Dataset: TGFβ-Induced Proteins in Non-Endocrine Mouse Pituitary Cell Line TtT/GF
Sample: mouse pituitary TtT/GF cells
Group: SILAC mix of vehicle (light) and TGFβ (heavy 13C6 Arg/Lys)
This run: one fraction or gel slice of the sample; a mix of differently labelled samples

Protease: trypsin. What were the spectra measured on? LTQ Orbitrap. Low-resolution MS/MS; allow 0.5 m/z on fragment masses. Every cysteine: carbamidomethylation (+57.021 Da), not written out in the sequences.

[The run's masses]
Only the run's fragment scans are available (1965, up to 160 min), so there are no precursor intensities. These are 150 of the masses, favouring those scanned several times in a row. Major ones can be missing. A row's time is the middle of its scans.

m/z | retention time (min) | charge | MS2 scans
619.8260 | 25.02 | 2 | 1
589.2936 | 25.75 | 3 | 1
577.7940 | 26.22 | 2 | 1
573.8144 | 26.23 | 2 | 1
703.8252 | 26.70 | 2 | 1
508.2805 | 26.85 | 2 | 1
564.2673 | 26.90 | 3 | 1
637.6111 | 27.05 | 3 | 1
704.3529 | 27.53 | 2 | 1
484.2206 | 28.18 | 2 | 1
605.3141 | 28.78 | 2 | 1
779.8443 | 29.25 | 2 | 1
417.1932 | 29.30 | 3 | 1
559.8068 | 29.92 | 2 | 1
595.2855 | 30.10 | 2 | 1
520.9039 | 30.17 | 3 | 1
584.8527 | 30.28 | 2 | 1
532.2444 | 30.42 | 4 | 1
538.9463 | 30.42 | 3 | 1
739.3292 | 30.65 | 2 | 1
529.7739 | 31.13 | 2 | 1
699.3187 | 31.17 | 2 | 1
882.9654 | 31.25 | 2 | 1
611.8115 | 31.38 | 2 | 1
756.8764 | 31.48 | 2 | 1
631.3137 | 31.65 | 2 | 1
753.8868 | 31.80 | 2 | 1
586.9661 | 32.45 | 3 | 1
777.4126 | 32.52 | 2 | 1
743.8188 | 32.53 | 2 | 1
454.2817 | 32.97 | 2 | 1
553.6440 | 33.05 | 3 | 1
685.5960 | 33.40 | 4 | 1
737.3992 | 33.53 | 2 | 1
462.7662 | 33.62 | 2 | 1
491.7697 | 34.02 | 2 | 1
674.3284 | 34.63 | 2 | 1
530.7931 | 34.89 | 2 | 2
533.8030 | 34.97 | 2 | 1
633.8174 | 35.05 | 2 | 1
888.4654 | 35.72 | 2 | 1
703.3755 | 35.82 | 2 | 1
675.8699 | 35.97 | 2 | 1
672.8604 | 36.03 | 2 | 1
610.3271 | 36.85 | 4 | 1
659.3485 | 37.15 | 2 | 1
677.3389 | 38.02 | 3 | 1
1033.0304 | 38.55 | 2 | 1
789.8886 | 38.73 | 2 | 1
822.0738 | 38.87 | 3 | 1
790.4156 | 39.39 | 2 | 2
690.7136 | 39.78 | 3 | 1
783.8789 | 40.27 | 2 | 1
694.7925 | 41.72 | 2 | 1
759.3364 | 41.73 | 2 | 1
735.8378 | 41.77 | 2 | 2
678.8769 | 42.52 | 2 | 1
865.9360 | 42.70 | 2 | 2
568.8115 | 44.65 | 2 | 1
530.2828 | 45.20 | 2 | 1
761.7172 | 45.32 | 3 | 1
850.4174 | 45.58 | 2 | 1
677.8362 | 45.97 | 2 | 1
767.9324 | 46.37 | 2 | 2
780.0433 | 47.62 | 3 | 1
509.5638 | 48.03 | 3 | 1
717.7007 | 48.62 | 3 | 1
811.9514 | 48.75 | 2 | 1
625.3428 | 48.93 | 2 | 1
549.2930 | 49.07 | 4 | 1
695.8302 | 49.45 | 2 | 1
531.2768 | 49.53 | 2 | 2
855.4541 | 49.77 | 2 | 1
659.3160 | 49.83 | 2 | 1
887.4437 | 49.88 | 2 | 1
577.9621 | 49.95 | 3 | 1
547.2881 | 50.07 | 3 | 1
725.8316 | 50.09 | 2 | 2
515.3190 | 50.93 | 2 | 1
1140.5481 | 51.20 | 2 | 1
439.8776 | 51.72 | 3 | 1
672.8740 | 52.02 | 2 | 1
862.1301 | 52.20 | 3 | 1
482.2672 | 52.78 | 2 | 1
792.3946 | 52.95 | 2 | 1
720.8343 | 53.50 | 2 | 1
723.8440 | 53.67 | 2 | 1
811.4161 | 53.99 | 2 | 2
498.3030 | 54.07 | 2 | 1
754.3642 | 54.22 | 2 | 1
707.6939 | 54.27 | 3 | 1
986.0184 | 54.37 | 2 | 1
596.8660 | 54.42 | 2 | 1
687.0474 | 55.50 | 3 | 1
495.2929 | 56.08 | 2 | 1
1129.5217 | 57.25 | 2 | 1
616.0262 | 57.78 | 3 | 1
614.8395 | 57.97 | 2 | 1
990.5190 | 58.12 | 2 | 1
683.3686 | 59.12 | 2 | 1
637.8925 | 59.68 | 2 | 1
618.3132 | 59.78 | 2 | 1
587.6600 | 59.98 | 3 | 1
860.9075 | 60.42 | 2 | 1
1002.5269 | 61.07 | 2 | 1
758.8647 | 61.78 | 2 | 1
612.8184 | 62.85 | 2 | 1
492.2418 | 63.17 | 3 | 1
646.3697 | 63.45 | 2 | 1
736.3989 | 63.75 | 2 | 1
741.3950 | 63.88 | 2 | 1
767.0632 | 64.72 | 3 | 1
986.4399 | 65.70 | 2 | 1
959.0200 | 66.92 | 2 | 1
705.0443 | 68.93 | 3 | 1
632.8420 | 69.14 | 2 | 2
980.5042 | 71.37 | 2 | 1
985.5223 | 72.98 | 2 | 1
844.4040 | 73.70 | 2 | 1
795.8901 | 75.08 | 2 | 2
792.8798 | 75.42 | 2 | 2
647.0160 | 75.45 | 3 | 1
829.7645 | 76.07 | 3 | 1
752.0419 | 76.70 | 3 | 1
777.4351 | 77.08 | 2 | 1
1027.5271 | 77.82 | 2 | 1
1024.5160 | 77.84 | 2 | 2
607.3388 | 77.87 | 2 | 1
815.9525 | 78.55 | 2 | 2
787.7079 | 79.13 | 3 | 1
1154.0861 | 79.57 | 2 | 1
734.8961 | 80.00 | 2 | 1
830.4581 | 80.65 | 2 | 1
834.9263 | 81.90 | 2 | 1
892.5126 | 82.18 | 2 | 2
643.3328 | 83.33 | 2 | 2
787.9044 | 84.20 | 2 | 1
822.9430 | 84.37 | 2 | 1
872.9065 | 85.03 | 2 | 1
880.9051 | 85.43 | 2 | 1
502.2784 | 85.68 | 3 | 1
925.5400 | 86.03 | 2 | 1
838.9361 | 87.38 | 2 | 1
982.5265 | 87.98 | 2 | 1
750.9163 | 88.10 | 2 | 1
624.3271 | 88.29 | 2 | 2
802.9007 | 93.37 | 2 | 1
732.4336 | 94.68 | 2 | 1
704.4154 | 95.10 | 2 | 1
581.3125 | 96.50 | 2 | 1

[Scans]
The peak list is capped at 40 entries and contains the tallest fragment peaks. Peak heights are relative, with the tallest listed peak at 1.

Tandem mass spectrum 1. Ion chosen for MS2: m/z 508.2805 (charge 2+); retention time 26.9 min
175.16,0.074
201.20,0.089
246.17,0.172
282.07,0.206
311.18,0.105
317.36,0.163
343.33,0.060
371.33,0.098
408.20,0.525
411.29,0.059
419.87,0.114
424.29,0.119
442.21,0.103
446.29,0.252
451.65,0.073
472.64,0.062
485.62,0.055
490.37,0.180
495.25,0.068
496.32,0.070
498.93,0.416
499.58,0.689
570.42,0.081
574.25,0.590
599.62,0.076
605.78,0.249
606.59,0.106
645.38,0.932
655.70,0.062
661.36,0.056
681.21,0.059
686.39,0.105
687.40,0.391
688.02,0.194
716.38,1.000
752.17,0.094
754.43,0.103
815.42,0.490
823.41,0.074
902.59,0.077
Matched peaks: y1 +R = 175.16, y2 +A = 246.17, y3 +A = 317.36, y4 +E = 446.29, y5 +Q = 574.25, y6 +A = 645.38, y7 +A = 716.38, y8 +V = 815.42, y8++ = 408.20, y9 +S = 902.59, y9++ = 451.65, b2 +LS = 201.20, b4 +VA = 371.33, b5 +A = 442.21, b6 +Q = 570.42, b3-H2O = 282.07, b5-H2O = 424.29, b9-H2O = 823.41, a4 = 343.33, p-H2O++ = 499.58
Proposed peptide: LSVAAQEAAR, probability 99%

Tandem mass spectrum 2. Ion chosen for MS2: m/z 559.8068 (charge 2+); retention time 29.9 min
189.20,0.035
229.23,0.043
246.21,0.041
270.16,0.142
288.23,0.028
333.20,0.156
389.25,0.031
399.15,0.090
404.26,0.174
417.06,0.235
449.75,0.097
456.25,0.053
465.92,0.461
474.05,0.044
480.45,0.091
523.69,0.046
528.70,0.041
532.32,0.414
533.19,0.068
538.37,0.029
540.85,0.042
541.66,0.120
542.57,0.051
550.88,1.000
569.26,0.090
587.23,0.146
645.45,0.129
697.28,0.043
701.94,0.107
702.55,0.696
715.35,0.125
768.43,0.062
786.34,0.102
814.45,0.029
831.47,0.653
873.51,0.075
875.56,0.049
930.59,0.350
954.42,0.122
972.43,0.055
Matched peaks: y2 +VK = 246.21, y3 +S = 333.20, y4 +A = 404.26, y5 +Q = 532.32, y6 +I = 645.45, y7 +G = 702.55, y8 +E = 831.47, y9 +V = 930.59, y9++ = 465.92, b2 +ST = 189.20, b3 +V = 288.23, b4 +E = 417.06, b5 +G = 474.05, b6 +I = 587.23, b7 +Q = 715.35, b8 +A = 786.34, b9 +S = 873.51, b10 +V = 972.43, y2-NH3 = 229.23, y8-NH3 = 814.45, b3-H2O = 270.16, b4-H2O = 399.15, b5-H2O = 456.25, b6-H2O = 569.26, b7-H2O = 697.28, b8-H2O = 768.43, b10-H2O = 954.42, a4 = 389.25, p-H2O++ = 550.88, y5 13C = 533.19
Proposed peptide: STVEGIQASVK, probability 99%

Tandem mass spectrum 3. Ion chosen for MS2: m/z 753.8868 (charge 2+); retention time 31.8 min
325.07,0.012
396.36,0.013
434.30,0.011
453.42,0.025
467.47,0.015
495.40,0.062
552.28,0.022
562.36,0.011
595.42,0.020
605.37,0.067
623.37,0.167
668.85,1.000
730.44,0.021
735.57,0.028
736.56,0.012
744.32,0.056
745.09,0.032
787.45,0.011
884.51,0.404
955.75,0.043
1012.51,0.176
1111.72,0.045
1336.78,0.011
Matched peaks: y4 = 434.30, y6 +GA = 562.36, y8 +PA = 730.44, y9 +G = 787.45, y10 +P = 884.51, y12 +GA = 1012.51, y13 +V = 1111.72, y16 +PGA = 1336.78, y16++ = 668.85, b5 = 396.36, b6 +V = 495.40, b7 +G = 552.28, b8 +A = 623.37, b8-H2O = 605.37, a8 = 595.42
Proposed peptide: GIPGAVGAPGPAGASGDR, probability 99%

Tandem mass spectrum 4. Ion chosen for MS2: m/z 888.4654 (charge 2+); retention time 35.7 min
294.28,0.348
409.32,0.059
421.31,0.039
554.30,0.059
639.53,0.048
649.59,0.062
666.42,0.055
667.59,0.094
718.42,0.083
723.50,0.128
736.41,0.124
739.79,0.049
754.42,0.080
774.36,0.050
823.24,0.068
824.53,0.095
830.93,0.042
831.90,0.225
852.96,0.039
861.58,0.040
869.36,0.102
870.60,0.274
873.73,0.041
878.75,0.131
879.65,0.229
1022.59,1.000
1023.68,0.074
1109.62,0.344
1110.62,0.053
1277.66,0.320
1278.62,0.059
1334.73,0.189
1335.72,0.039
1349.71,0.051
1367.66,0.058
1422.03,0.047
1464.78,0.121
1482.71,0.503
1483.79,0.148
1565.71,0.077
Matched peaks: y2 +IR(+6) = 294.28, y3 +D = 409.32, y6 +SAV = 666.42, y7 +G = 723.50, y8 +T = 824.53, y10 +PT = 1022.59, y11 +S = 1109.62, y13 +PA = 1277.66, y14 +G = 1334.73, y16++ +GS = 739.79, y17 +S = 1565.71, y18++ +P = 831.90, b9 = 754.42, b13 = 1110.62, b16 +SAV = 1367.66, b17 +D = 1482.71, y17-H2O++ = 774.36, b9-H2O = 736.41, b16-H2O = 1349.71, b17-H2O = 1464.78, p-H2O++ = 879.65, y10 13C = 1023.68, y13 13C = 1278.62, y14 13C = 1335.72, b17 13C = 1483.79
Proposed peptide: LPSGSGPASPTTGSAVDIR(+6), probability 99%

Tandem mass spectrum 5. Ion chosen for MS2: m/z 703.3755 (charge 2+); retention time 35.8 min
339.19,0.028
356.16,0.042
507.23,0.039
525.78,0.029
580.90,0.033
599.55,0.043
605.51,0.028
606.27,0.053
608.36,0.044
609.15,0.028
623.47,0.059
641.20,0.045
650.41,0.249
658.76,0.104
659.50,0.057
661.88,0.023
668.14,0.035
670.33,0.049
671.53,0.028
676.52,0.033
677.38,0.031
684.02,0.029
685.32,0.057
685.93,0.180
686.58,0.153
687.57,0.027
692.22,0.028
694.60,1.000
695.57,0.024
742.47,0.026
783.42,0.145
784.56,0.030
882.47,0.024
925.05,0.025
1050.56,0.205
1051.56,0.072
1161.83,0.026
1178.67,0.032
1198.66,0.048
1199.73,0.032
Matched peaks: y6 = 670.33, y7 +L = 783.42, y8 +V = 882.47, y10 +PA = 1050.56, y10++ = 525.78, y11 +Q = 1178.67, b3 +QVQ = 356.16, b6 +PAV = 623.47, b12++ = 658.76, b3-NH3 = 339.19, b5-NH3 = 507.23, b6-NH3 = 606.27, b11-NH3 = 1198.66, p-H2O++ = 694.60, y7 13C = 784.56, y10 13C = 1051.56, b11-NH3 13C = 1199.73
Proposed peptide: QVQPAVLHVDQTA, probability 99%

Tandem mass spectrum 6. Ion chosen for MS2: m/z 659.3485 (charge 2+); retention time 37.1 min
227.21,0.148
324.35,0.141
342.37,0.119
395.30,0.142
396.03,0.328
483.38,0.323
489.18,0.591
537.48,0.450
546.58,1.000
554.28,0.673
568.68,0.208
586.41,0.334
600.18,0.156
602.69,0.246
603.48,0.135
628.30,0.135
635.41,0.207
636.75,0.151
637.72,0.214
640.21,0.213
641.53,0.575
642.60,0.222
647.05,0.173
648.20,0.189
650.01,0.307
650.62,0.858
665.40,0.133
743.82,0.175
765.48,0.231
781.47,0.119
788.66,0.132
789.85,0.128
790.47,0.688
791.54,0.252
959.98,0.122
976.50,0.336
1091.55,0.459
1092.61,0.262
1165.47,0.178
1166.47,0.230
Matched peaks: y4 = 483.38, y5 +A = 554.28, y7 +HV = 790.47, y7++ = 396.03, y8 +W = 976.50, y8++ = 489.18, y9 +D = 1091.55, y9++ = 546.58, b2 +IL = 227.21, b3 +D = 342.37, b5 +WH = 665.40, b10 = 1165.47, y6-H2O = 635.41, b3-H2O or b5-H2O++ = 324.35, p-H2O++ = 650.62, y7 13C = 791.54, y9 13C = 1092.61
Proposed peptide: ILDWHVANTDK(+6), probability 99%

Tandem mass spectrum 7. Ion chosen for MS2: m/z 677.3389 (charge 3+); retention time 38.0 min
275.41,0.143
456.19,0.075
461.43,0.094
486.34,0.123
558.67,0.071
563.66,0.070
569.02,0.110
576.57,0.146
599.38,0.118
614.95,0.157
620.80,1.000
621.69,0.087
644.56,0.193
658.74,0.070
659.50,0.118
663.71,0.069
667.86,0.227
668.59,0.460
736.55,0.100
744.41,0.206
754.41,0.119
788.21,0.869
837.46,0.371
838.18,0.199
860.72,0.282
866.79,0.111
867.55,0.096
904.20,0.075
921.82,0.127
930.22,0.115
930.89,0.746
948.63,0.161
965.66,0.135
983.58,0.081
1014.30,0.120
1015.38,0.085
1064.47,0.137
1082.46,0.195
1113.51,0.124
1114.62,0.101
Matched peaks: y2 +KK = 275.41, y4 +AD = 461.43, y5 +D = 576.57, y8 +CLV = 948.63, y13++ = 744.41, y14++ +S = 788.21, y15++ +V = 837.46, y16++ +W = 930.89, y16+++ = 620.80, y17+++ +A = 644.56, b4 = 456.19, b9 = 983.58, b10 +V = 1082.46
Proposed peptide: VAWVSHDSTVCLVDADKK, probability 99%

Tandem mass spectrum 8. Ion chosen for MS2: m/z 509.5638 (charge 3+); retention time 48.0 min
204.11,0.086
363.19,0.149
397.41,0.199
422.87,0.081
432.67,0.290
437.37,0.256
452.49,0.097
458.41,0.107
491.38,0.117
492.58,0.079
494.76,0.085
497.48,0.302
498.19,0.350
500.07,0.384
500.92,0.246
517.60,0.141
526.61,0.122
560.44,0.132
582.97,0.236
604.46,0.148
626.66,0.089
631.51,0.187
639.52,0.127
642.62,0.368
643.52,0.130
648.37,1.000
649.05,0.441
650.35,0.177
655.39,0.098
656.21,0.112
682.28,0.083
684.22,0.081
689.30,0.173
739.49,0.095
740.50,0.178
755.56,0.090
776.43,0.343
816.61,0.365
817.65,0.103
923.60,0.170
Matched peaks: y4 = 560.44, y5 +E = 689.30, y6 +S = 776.43, y7 +F = 923.60, y8++ +Q = 526.61, y9++ +L = 582.97, y10++ +M = 648.37, y11++ +A = 684.22, b3 +CAM = 363.19, b5 +LQ = 604.46, b10++ = 626.66, y10-H2O++ = 639.52, a2 = 204.11
Proposed peptide: CAMLQFSEFHEK, probability 99%

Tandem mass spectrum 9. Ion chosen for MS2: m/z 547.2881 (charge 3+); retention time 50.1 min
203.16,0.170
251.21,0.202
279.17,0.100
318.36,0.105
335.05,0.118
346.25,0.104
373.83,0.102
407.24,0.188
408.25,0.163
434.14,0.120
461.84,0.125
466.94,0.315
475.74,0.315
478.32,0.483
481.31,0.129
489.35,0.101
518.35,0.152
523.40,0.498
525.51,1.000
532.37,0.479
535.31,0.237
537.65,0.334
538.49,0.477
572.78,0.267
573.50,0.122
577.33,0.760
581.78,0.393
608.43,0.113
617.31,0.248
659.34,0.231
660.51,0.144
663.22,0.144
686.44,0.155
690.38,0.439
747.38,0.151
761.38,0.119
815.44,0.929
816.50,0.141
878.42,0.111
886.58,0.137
Matched peaks: y3 +MEK = 407.24, y4 +A = 478.32, y5 +V = 577.33, y6 +L = 690.38, y7 +A = 761.38, y9++ +TD = 489.35, b10++ = 475.74, b11++ +L = 532.37, b12++ +V = 581.78, b13++ +A = 617.31, b8-H2O++ = 373.83, b10-H2O++ = 466.94, b11-H2O++ = 523.40, b13-H2O++ = 608.43, b15++ or b8-NH3 = 747.38
Proposed peptide: GLGHQVATDALVAMEK, probability 90%

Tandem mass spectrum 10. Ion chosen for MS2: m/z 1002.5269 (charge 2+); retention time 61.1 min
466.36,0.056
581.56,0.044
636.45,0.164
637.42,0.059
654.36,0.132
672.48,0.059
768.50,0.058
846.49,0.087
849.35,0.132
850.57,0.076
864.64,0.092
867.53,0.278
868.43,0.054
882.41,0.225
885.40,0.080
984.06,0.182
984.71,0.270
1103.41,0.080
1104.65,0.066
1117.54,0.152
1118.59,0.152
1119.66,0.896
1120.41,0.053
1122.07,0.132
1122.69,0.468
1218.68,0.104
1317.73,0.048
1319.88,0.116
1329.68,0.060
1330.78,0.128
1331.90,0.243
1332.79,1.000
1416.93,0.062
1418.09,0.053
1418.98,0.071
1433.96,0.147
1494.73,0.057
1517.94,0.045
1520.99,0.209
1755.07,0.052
Matched peaks: y5 = 581.56, y10 = 1122.69, y12 +PI = 1332.79, y13 +T = 1433.96, y14 +S = 1520.99, b7 = 672.48, b9 +PI = 882.41, b15 = 1494.73, b17 +PY = 1755.07, y11-NH3 = 1218.68, y13-NH3 = 1416.93, b5-H2O = 466.36, b7-H2O = 654.36, b9-H2O = 864.64, y13-NH3 13C = 1418.09
Proposed peptide: TPTLASTPIPPMSEAPYPK(+6), probability 90%

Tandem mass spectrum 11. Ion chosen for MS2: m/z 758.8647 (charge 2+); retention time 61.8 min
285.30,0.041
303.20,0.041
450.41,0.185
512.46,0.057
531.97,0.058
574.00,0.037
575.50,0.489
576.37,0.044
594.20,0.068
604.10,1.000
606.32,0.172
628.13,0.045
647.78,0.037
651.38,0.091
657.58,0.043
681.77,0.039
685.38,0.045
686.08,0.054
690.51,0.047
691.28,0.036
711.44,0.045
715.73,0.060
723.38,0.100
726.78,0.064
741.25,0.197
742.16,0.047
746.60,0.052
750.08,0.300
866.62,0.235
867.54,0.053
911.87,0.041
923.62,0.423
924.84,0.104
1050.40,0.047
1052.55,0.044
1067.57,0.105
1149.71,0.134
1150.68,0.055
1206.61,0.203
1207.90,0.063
Matched peaks: y3 +AGR = 303.20, y4 +F = 450.41, y6 +GV = 606.32, y8 +PY = 866.62, y9 +G = 923.62, y10 +E = 1052.55, y11 +P = 1149.71, y11++ = 575.50, y12 +G = 1206.61, y12++ = 604.10, y13++ +Y = 685.38, b5 = 594.20, b6 +G = 651.38, b10 = 1067.57, y3-H2O = 285.30, p-H2O++ = 750.08, y8 13C = 867.54, y11 13C = 1150.68
Proposed peptide: FYGPEGPYGVFAGR, probability 99%

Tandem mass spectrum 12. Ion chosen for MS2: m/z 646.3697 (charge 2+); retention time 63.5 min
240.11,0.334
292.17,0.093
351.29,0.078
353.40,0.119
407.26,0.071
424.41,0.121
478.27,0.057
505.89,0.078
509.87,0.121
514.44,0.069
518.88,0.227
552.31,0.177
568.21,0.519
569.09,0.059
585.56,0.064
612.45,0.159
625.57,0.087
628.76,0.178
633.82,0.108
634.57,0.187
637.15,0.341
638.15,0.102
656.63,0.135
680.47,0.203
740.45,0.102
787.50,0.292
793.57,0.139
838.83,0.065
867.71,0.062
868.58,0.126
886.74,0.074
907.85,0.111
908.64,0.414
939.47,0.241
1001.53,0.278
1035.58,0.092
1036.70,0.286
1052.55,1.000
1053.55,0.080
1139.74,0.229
Matched peaks: y2 +SK(+6) = 240.11, y3 +I = 353.40, y4 +A = 424.41, y5 +Q = 552.31, y6 +Q = 680.47, y7 +L = 793.57, y8 +D = 908.64, y9 +Q = 1036.70, y9++ = 518.88, y10++ +V = 568.21, b6 = 612.45, b7 +Q = 740.45, b8 +Q = 868.58, b9 +A = 939.47, b10 +I = 1052.55, b11 +S = 1139.74, y4-NH3 = 407.26, y9-H2O++ = 509.87, b10-NH3 = 1035.58, p-H2O++ = 637.15, b10 13C = 1053.55
Proposed peptide: GVVQDLQQAISK(+6), probability 99%

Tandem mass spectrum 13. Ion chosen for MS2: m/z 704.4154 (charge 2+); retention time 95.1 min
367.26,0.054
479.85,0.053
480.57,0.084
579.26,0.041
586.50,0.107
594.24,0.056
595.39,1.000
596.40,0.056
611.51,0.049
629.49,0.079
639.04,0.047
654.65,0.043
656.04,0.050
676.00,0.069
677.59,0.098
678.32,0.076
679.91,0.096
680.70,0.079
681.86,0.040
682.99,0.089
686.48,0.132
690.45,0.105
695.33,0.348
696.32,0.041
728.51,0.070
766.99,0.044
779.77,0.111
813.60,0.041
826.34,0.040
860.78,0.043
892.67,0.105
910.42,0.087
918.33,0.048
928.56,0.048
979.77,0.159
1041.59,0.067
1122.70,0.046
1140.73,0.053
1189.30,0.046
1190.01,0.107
Matched peaks: y3 +VDK(+6) = 367.26, y4 +L = 480.57, y7 +VTV = 779.77, y8 +I = 892.67, y9 +S = 979.77, y11 +PL = 1190.01, y11++ = 595.39, y12++ +S = 639.04, b6 = 629.49, b7 +V = 728.51, b9 +TV = 928.56, b10 +L = 1041.59, b11 +V = 1140.73, y11-H2O++ = 586.50, b6-H2O = 611.51, b11-H2O = 1122.70, p-H2O++ = 695.33
Proposed peptide: MSPLSIVTVLVDK(+6), probability 99%

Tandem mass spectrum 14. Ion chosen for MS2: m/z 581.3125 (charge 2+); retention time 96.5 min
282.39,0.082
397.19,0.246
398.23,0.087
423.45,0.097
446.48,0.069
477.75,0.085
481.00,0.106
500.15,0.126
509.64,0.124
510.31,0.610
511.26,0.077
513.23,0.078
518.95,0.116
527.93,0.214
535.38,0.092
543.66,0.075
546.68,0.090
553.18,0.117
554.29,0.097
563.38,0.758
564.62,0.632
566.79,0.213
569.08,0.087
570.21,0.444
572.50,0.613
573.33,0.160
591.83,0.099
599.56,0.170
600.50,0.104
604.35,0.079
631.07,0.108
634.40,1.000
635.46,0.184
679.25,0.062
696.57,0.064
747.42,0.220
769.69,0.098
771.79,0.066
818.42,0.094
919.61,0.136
Matched peaks: y5 = 563.38, y5++ = 282.39, y6 +A = 634.40, y7 +L = 747.42, y8 +A = 818.42, y9 +T = 919.61, b6 = 599.56, b7 +P = 696.57, b4-H2O = 397.19, b5-H2O = 510.31, p-H2O++ = 572.50, b4-H2O 13C = 398.23, b5-H2O 13C = 511.26, y6 13C = 635.46
Proposed peptide: EITALAPSTMK, probability 99%

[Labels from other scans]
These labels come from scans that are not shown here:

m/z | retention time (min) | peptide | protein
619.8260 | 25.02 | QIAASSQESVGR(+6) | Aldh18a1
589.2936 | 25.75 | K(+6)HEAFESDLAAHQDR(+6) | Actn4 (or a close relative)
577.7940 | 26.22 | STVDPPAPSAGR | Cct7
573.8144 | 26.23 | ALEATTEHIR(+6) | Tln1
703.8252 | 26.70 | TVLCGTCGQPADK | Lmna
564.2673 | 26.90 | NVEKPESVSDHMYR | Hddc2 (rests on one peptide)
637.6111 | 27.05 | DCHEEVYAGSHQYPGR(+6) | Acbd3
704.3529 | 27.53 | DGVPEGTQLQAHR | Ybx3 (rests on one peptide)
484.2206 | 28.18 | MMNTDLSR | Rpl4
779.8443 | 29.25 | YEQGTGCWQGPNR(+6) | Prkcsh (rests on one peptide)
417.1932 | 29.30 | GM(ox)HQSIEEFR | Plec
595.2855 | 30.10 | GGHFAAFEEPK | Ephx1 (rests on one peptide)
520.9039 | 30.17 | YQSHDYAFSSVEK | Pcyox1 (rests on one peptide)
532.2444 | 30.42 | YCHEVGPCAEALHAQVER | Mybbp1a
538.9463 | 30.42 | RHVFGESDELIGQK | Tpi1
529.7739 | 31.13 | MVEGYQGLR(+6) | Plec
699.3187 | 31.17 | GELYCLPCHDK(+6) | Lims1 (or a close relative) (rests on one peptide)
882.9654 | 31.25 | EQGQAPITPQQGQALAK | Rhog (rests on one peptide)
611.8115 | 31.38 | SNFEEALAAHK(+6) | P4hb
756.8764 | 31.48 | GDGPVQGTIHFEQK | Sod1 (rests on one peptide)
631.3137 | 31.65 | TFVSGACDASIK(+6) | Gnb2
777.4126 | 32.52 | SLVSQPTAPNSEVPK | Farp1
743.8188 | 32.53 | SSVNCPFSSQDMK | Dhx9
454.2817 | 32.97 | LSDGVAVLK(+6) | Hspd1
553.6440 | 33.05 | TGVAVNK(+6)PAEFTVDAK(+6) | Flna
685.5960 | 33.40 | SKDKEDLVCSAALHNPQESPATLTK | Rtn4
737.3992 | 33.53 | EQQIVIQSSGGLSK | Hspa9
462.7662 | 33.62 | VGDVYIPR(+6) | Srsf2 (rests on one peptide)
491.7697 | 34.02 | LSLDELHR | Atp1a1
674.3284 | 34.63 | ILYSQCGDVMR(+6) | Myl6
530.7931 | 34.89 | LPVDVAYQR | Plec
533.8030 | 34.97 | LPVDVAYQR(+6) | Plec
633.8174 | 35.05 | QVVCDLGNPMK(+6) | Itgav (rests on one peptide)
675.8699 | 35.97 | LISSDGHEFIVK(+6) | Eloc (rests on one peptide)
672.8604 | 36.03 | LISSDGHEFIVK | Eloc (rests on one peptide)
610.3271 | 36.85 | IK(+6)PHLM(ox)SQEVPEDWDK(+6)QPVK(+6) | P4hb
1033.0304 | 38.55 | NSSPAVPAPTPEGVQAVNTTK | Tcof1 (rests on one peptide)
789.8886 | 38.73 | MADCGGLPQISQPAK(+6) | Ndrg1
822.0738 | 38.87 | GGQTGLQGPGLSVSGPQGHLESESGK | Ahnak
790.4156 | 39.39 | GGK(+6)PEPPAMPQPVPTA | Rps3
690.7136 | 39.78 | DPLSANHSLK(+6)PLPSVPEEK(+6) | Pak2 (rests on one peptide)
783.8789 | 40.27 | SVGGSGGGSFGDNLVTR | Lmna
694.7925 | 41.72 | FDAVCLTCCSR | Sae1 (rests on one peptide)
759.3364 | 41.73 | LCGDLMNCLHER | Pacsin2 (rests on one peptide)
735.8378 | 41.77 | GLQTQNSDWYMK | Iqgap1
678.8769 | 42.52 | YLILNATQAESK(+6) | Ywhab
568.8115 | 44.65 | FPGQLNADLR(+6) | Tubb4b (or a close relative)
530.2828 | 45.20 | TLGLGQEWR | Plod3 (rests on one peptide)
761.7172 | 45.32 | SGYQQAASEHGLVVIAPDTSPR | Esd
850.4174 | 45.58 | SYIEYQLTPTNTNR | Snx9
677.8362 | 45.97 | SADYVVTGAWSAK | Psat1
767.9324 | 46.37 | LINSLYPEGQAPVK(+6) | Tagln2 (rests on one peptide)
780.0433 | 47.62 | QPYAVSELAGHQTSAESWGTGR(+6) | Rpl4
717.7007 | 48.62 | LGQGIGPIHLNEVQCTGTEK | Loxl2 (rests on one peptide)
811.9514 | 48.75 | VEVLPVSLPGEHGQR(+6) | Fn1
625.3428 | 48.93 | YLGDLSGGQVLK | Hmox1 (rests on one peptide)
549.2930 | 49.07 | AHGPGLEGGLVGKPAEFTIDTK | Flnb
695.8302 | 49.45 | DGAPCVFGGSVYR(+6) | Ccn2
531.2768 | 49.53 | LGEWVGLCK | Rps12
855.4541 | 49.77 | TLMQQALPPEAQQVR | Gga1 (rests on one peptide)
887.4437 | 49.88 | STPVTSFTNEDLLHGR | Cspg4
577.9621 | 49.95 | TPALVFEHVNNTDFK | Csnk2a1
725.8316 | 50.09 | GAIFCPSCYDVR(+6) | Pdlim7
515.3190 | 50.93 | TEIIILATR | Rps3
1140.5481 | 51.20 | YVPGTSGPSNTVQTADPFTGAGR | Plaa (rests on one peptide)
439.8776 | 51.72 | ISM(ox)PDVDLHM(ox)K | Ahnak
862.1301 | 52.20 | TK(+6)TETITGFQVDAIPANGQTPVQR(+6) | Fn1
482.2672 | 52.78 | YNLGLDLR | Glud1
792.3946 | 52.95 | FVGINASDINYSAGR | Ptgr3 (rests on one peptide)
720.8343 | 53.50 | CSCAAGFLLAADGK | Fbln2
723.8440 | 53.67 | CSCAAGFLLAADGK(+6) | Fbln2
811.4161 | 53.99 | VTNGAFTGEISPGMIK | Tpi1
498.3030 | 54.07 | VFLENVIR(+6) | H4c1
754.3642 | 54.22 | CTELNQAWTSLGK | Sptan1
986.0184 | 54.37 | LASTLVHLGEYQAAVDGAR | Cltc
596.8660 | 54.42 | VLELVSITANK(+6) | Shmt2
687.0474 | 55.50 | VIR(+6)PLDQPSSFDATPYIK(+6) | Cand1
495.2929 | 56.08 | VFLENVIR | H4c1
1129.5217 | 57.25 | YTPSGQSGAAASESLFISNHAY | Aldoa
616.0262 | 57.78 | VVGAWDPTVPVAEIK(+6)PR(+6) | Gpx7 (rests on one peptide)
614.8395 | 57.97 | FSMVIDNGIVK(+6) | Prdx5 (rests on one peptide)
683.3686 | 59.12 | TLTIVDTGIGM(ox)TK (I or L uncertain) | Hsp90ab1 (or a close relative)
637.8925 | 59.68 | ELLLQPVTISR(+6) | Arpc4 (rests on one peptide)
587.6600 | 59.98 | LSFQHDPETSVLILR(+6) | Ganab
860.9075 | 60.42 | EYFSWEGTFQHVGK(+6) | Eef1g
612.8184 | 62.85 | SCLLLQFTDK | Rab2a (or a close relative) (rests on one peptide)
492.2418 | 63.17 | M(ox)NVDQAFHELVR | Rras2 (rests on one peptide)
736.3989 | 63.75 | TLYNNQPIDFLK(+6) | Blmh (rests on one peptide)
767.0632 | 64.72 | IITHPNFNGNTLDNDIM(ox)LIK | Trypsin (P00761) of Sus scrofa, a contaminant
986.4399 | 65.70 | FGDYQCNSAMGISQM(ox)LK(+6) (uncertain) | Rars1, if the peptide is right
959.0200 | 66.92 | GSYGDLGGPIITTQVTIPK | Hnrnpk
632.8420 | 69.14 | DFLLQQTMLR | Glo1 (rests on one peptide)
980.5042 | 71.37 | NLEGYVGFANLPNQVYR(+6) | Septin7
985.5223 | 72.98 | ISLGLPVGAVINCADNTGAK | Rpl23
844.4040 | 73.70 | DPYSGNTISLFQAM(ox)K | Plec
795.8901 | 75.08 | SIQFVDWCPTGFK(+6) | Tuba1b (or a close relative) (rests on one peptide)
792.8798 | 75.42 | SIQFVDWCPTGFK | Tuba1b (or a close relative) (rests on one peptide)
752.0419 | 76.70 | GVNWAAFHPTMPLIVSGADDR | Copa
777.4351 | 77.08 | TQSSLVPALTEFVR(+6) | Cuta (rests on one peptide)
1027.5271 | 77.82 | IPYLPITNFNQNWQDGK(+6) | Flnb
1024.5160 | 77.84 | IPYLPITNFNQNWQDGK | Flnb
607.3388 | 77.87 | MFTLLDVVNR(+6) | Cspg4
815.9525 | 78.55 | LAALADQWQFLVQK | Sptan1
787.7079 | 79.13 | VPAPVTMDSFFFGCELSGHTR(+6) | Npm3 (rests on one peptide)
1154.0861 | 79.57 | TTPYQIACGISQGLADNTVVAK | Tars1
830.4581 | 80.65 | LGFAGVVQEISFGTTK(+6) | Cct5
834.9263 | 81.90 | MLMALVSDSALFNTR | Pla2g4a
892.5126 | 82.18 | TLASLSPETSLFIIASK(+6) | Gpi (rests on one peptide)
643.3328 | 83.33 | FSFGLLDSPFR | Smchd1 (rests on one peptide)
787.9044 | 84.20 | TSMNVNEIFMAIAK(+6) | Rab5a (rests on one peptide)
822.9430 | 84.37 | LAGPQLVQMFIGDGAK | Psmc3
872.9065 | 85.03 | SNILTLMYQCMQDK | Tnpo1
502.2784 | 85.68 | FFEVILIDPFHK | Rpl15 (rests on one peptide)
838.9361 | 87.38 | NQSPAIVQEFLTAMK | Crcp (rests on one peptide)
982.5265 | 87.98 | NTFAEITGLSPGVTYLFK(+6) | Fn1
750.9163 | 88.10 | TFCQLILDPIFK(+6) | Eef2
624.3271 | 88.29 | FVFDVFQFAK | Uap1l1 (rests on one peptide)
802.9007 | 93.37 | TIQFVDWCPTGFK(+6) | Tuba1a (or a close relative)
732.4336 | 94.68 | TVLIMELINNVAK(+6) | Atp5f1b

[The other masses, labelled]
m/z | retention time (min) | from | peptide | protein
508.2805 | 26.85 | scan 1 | LSVAAQEAAR | Plec
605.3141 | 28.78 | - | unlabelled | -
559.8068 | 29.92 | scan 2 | STVEGIQASVK | Vcl
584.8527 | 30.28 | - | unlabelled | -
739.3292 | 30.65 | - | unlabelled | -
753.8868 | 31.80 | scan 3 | GIPGAVGAPGPAGASGDR | Col1a2
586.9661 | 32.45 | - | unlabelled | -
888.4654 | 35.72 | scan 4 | LPSGSGPASPTTGSAVDIR(+6) | Ahnak
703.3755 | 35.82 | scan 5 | QVQPAVLHVDQTA | Cavin2
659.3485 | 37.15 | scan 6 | ILDWHVANTDK(+6) | Taldo1
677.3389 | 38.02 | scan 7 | VAWVSHDSTVCLVDADKK | Arpc1b
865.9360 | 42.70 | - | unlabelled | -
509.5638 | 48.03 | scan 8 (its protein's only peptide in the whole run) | CAMLQFSEFHEK | Birc6 (rests on one peptide)
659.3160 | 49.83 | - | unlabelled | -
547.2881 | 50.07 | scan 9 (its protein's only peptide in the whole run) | GLGHQVATDALVAMEK | Rtcb (rests on one peptide)
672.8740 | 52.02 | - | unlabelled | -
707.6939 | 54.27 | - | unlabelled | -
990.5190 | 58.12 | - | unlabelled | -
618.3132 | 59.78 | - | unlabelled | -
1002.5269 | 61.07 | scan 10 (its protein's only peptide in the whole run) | TPTLASTPIPPMSEAPYPK(+6) | Nes (rests on one peptide)
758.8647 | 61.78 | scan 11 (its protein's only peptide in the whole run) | FYGPEGPYGVFAGR | Pgrmc1 (rests on one peptide)
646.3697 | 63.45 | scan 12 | GVVQDLQQAISK(+6) | Eef1d
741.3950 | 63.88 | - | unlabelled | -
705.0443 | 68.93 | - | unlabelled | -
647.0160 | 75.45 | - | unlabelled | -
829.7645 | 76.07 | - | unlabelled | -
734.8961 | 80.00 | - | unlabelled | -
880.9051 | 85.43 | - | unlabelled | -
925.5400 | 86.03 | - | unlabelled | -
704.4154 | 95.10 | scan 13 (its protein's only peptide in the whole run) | MSPLSIVTVLVDK(+6) | Acot9 (rests on one peptide)
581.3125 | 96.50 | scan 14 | EITALAPSTMK | Actg1 (or a close relative)

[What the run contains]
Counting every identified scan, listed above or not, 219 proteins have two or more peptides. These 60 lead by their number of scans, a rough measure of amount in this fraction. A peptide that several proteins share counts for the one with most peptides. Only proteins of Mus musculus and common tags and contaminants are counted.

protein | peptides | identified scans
Plectin (Plec, Q9QXS1) | 23 | 40
Histone H4 (H4c1, P62806) | 3 | 39
Fibronectin (Fn1, P11276) | 15 | 24
Filamin-B (Flnb, Q80X90) | 13 | 22
Talin-1 (Tln1, P26039) | 13 | 20
Actin, cytoplasmic 2 (Actg1, P63260) (or a close relative) | 6 | 20
Tubulin beta-4B chain (Tubb4b, P68372) (or a close relative) | 5 | 20
Heat shock protein HSP 90-beta (Hsp90ab1, P11499) | 3 | 20
Filamin-A (Flna, Q8BTM8) | 11 | 17
Collagen alpha-1(I) chain (Col1a1, P11087) | 8 | 16
Protein disulfide-isomerase (P4hb, P09103) | 4 | 16
Prolow-density lipoprotein receptor-related protein 1 (Lrp1, Q91ZX7) | 9 | 15
Collagen alpha-2(I) chain (Col1a2, Q01149) | 8 | 15
Phosphoglycerate kinase 1 (Pgk1, P09411) | 5 | 14
Vinculin (Vcl, Q64727) | 8 | 13
Importin-5 (Ipo5, Q8BKC5) | 7 | 13
Alpha-actinin-4 (Actn4, P57780) | 7 | 13
Clathrin heavy chain 1 (Cltc, Q68FD5) | 8 | 12
AHNAK nucleoprotein (Ahnak, E9Q616) | 8 | 12
Tubulin alpha-1A chain (Tuba1a, P68369) (or a close relative) | 6 | 12
Prelamin-A/C (Lmna, P48678) | 6 | 10
Elongation factor 2 (Eef2, P58252) | 6 | 10
Endoplasmin (Hsp90b1, P08113) | 6 | 10
Triosephosphate isomerase (Tpi1, P17751) | 4 | 10
Threonine--tRNA ligase 1, cytoplasmic (Tars1, Q9D0R2) | 6 | 9
ATP synthase F(1) complex catalytic subunit beta, mitochondrial (Atp5f1b, P56480) | 4 | 9
Stress-70 protein, mitochondrial (Hspa9, P38647) | 5 | 8
Spectrin alpha chain, non-erythrocytic 1 (Sptan1, P16546) | 5 | 8
Aconitate hydratase, mitochondrial (Aco2, Q99KI0) | 2 | 8
Far upstream element-binding protein 2 (Khsrp, Q3U0V1) | 7 | 7
Fibulin-2 (Fbln2, P37889) | 5 | 7
Elongation factor 1-delta (Eef1d, P57776) | 5 | 7
Myosin-9 (Myh9, Q8VDD5) | 5 | 7
Heat shock cognate 71 kDa protein (Hspa8, P63017) | 4 | 7
Moesin (Msn, P26041) | 4 | 7
Chondroitin sulfate proteoglycan 4 (Cspg4, Q8VHY0) | 4 | 7
Small ribosomal subunit protein eS12 (Rps12, P63323) | 3 | 7
Myosin light polypeptide 6 (Myl6, Q60605) | 3 | 7
Heat shock 70 kDa protein 4 (Hspa4, Q61316) | 3 | 7
Importin subunit beta-1 (Kpnb1, P70168) | 2 | 7
Annexin A6 (Anxa6, P14824) | 4 | 6
Large ribosomal subunit protein uL4 (Rpl4, Q9D8E6) | 3 | 6
Transportin-1 (Tnpo1, Q8BFY9) | 3 | 6
Cytoskeleton-associated protein 4 (Ckap4, Q8BMK4) | 3 | 6
26S proteasome non-ATPase regulatory subunit 1 (Psmd1, Q3TXS7) | 3 | 6
RNA-binding protein FUS (Fus, P56959) | 3 | 6
Sorting nexin-9 (Snx9, Q91VH2) | 3 | 6
Small ribosomal subunit protein uS3 (Rps3, P62908) | 3 | 6
Small ribosomal subunit protein uS5 (Rps2, P25444) | 2 | 6
ATP-dependent RNA helicase A (Dhx9, O70133) | 4 | 5
Ubiquilin-2 (Ubqln2, Q9QZM0) | 4 | 5
Coatomer subunit alpha (Copa, Q8CIE6) | 4 | 5
Small ribosomal subunit protein eS25 (Rps25, P62852) | 3 | 5
Large ribosomal subunit protein eL8 (Rpl7a, P12970) | 3 | 5
Arginine--tRNA ligase, cytoplasmic (Rars1, Q9D0I9) | 3 | 5
T-complex protein 1 subunit zeta (Cct6a, P80317) | 3 | 5
ATP-dependent 6-phosphofructokinase, liver type (Pfkl, P12382) | 3 | 5
Ras GTPase-activating-like protein IQGAP1 (Iqgap1, Q9JKF1) | 3 | 5
26S proteasome non-ATPase regulatory subunit 2 (Psmd2, Q8VDM4) | 3 | 5
Cytochrome b-c1 complex subunit 2, mitochondrial (Uqcrc2, Q9DB77) | 3 | 5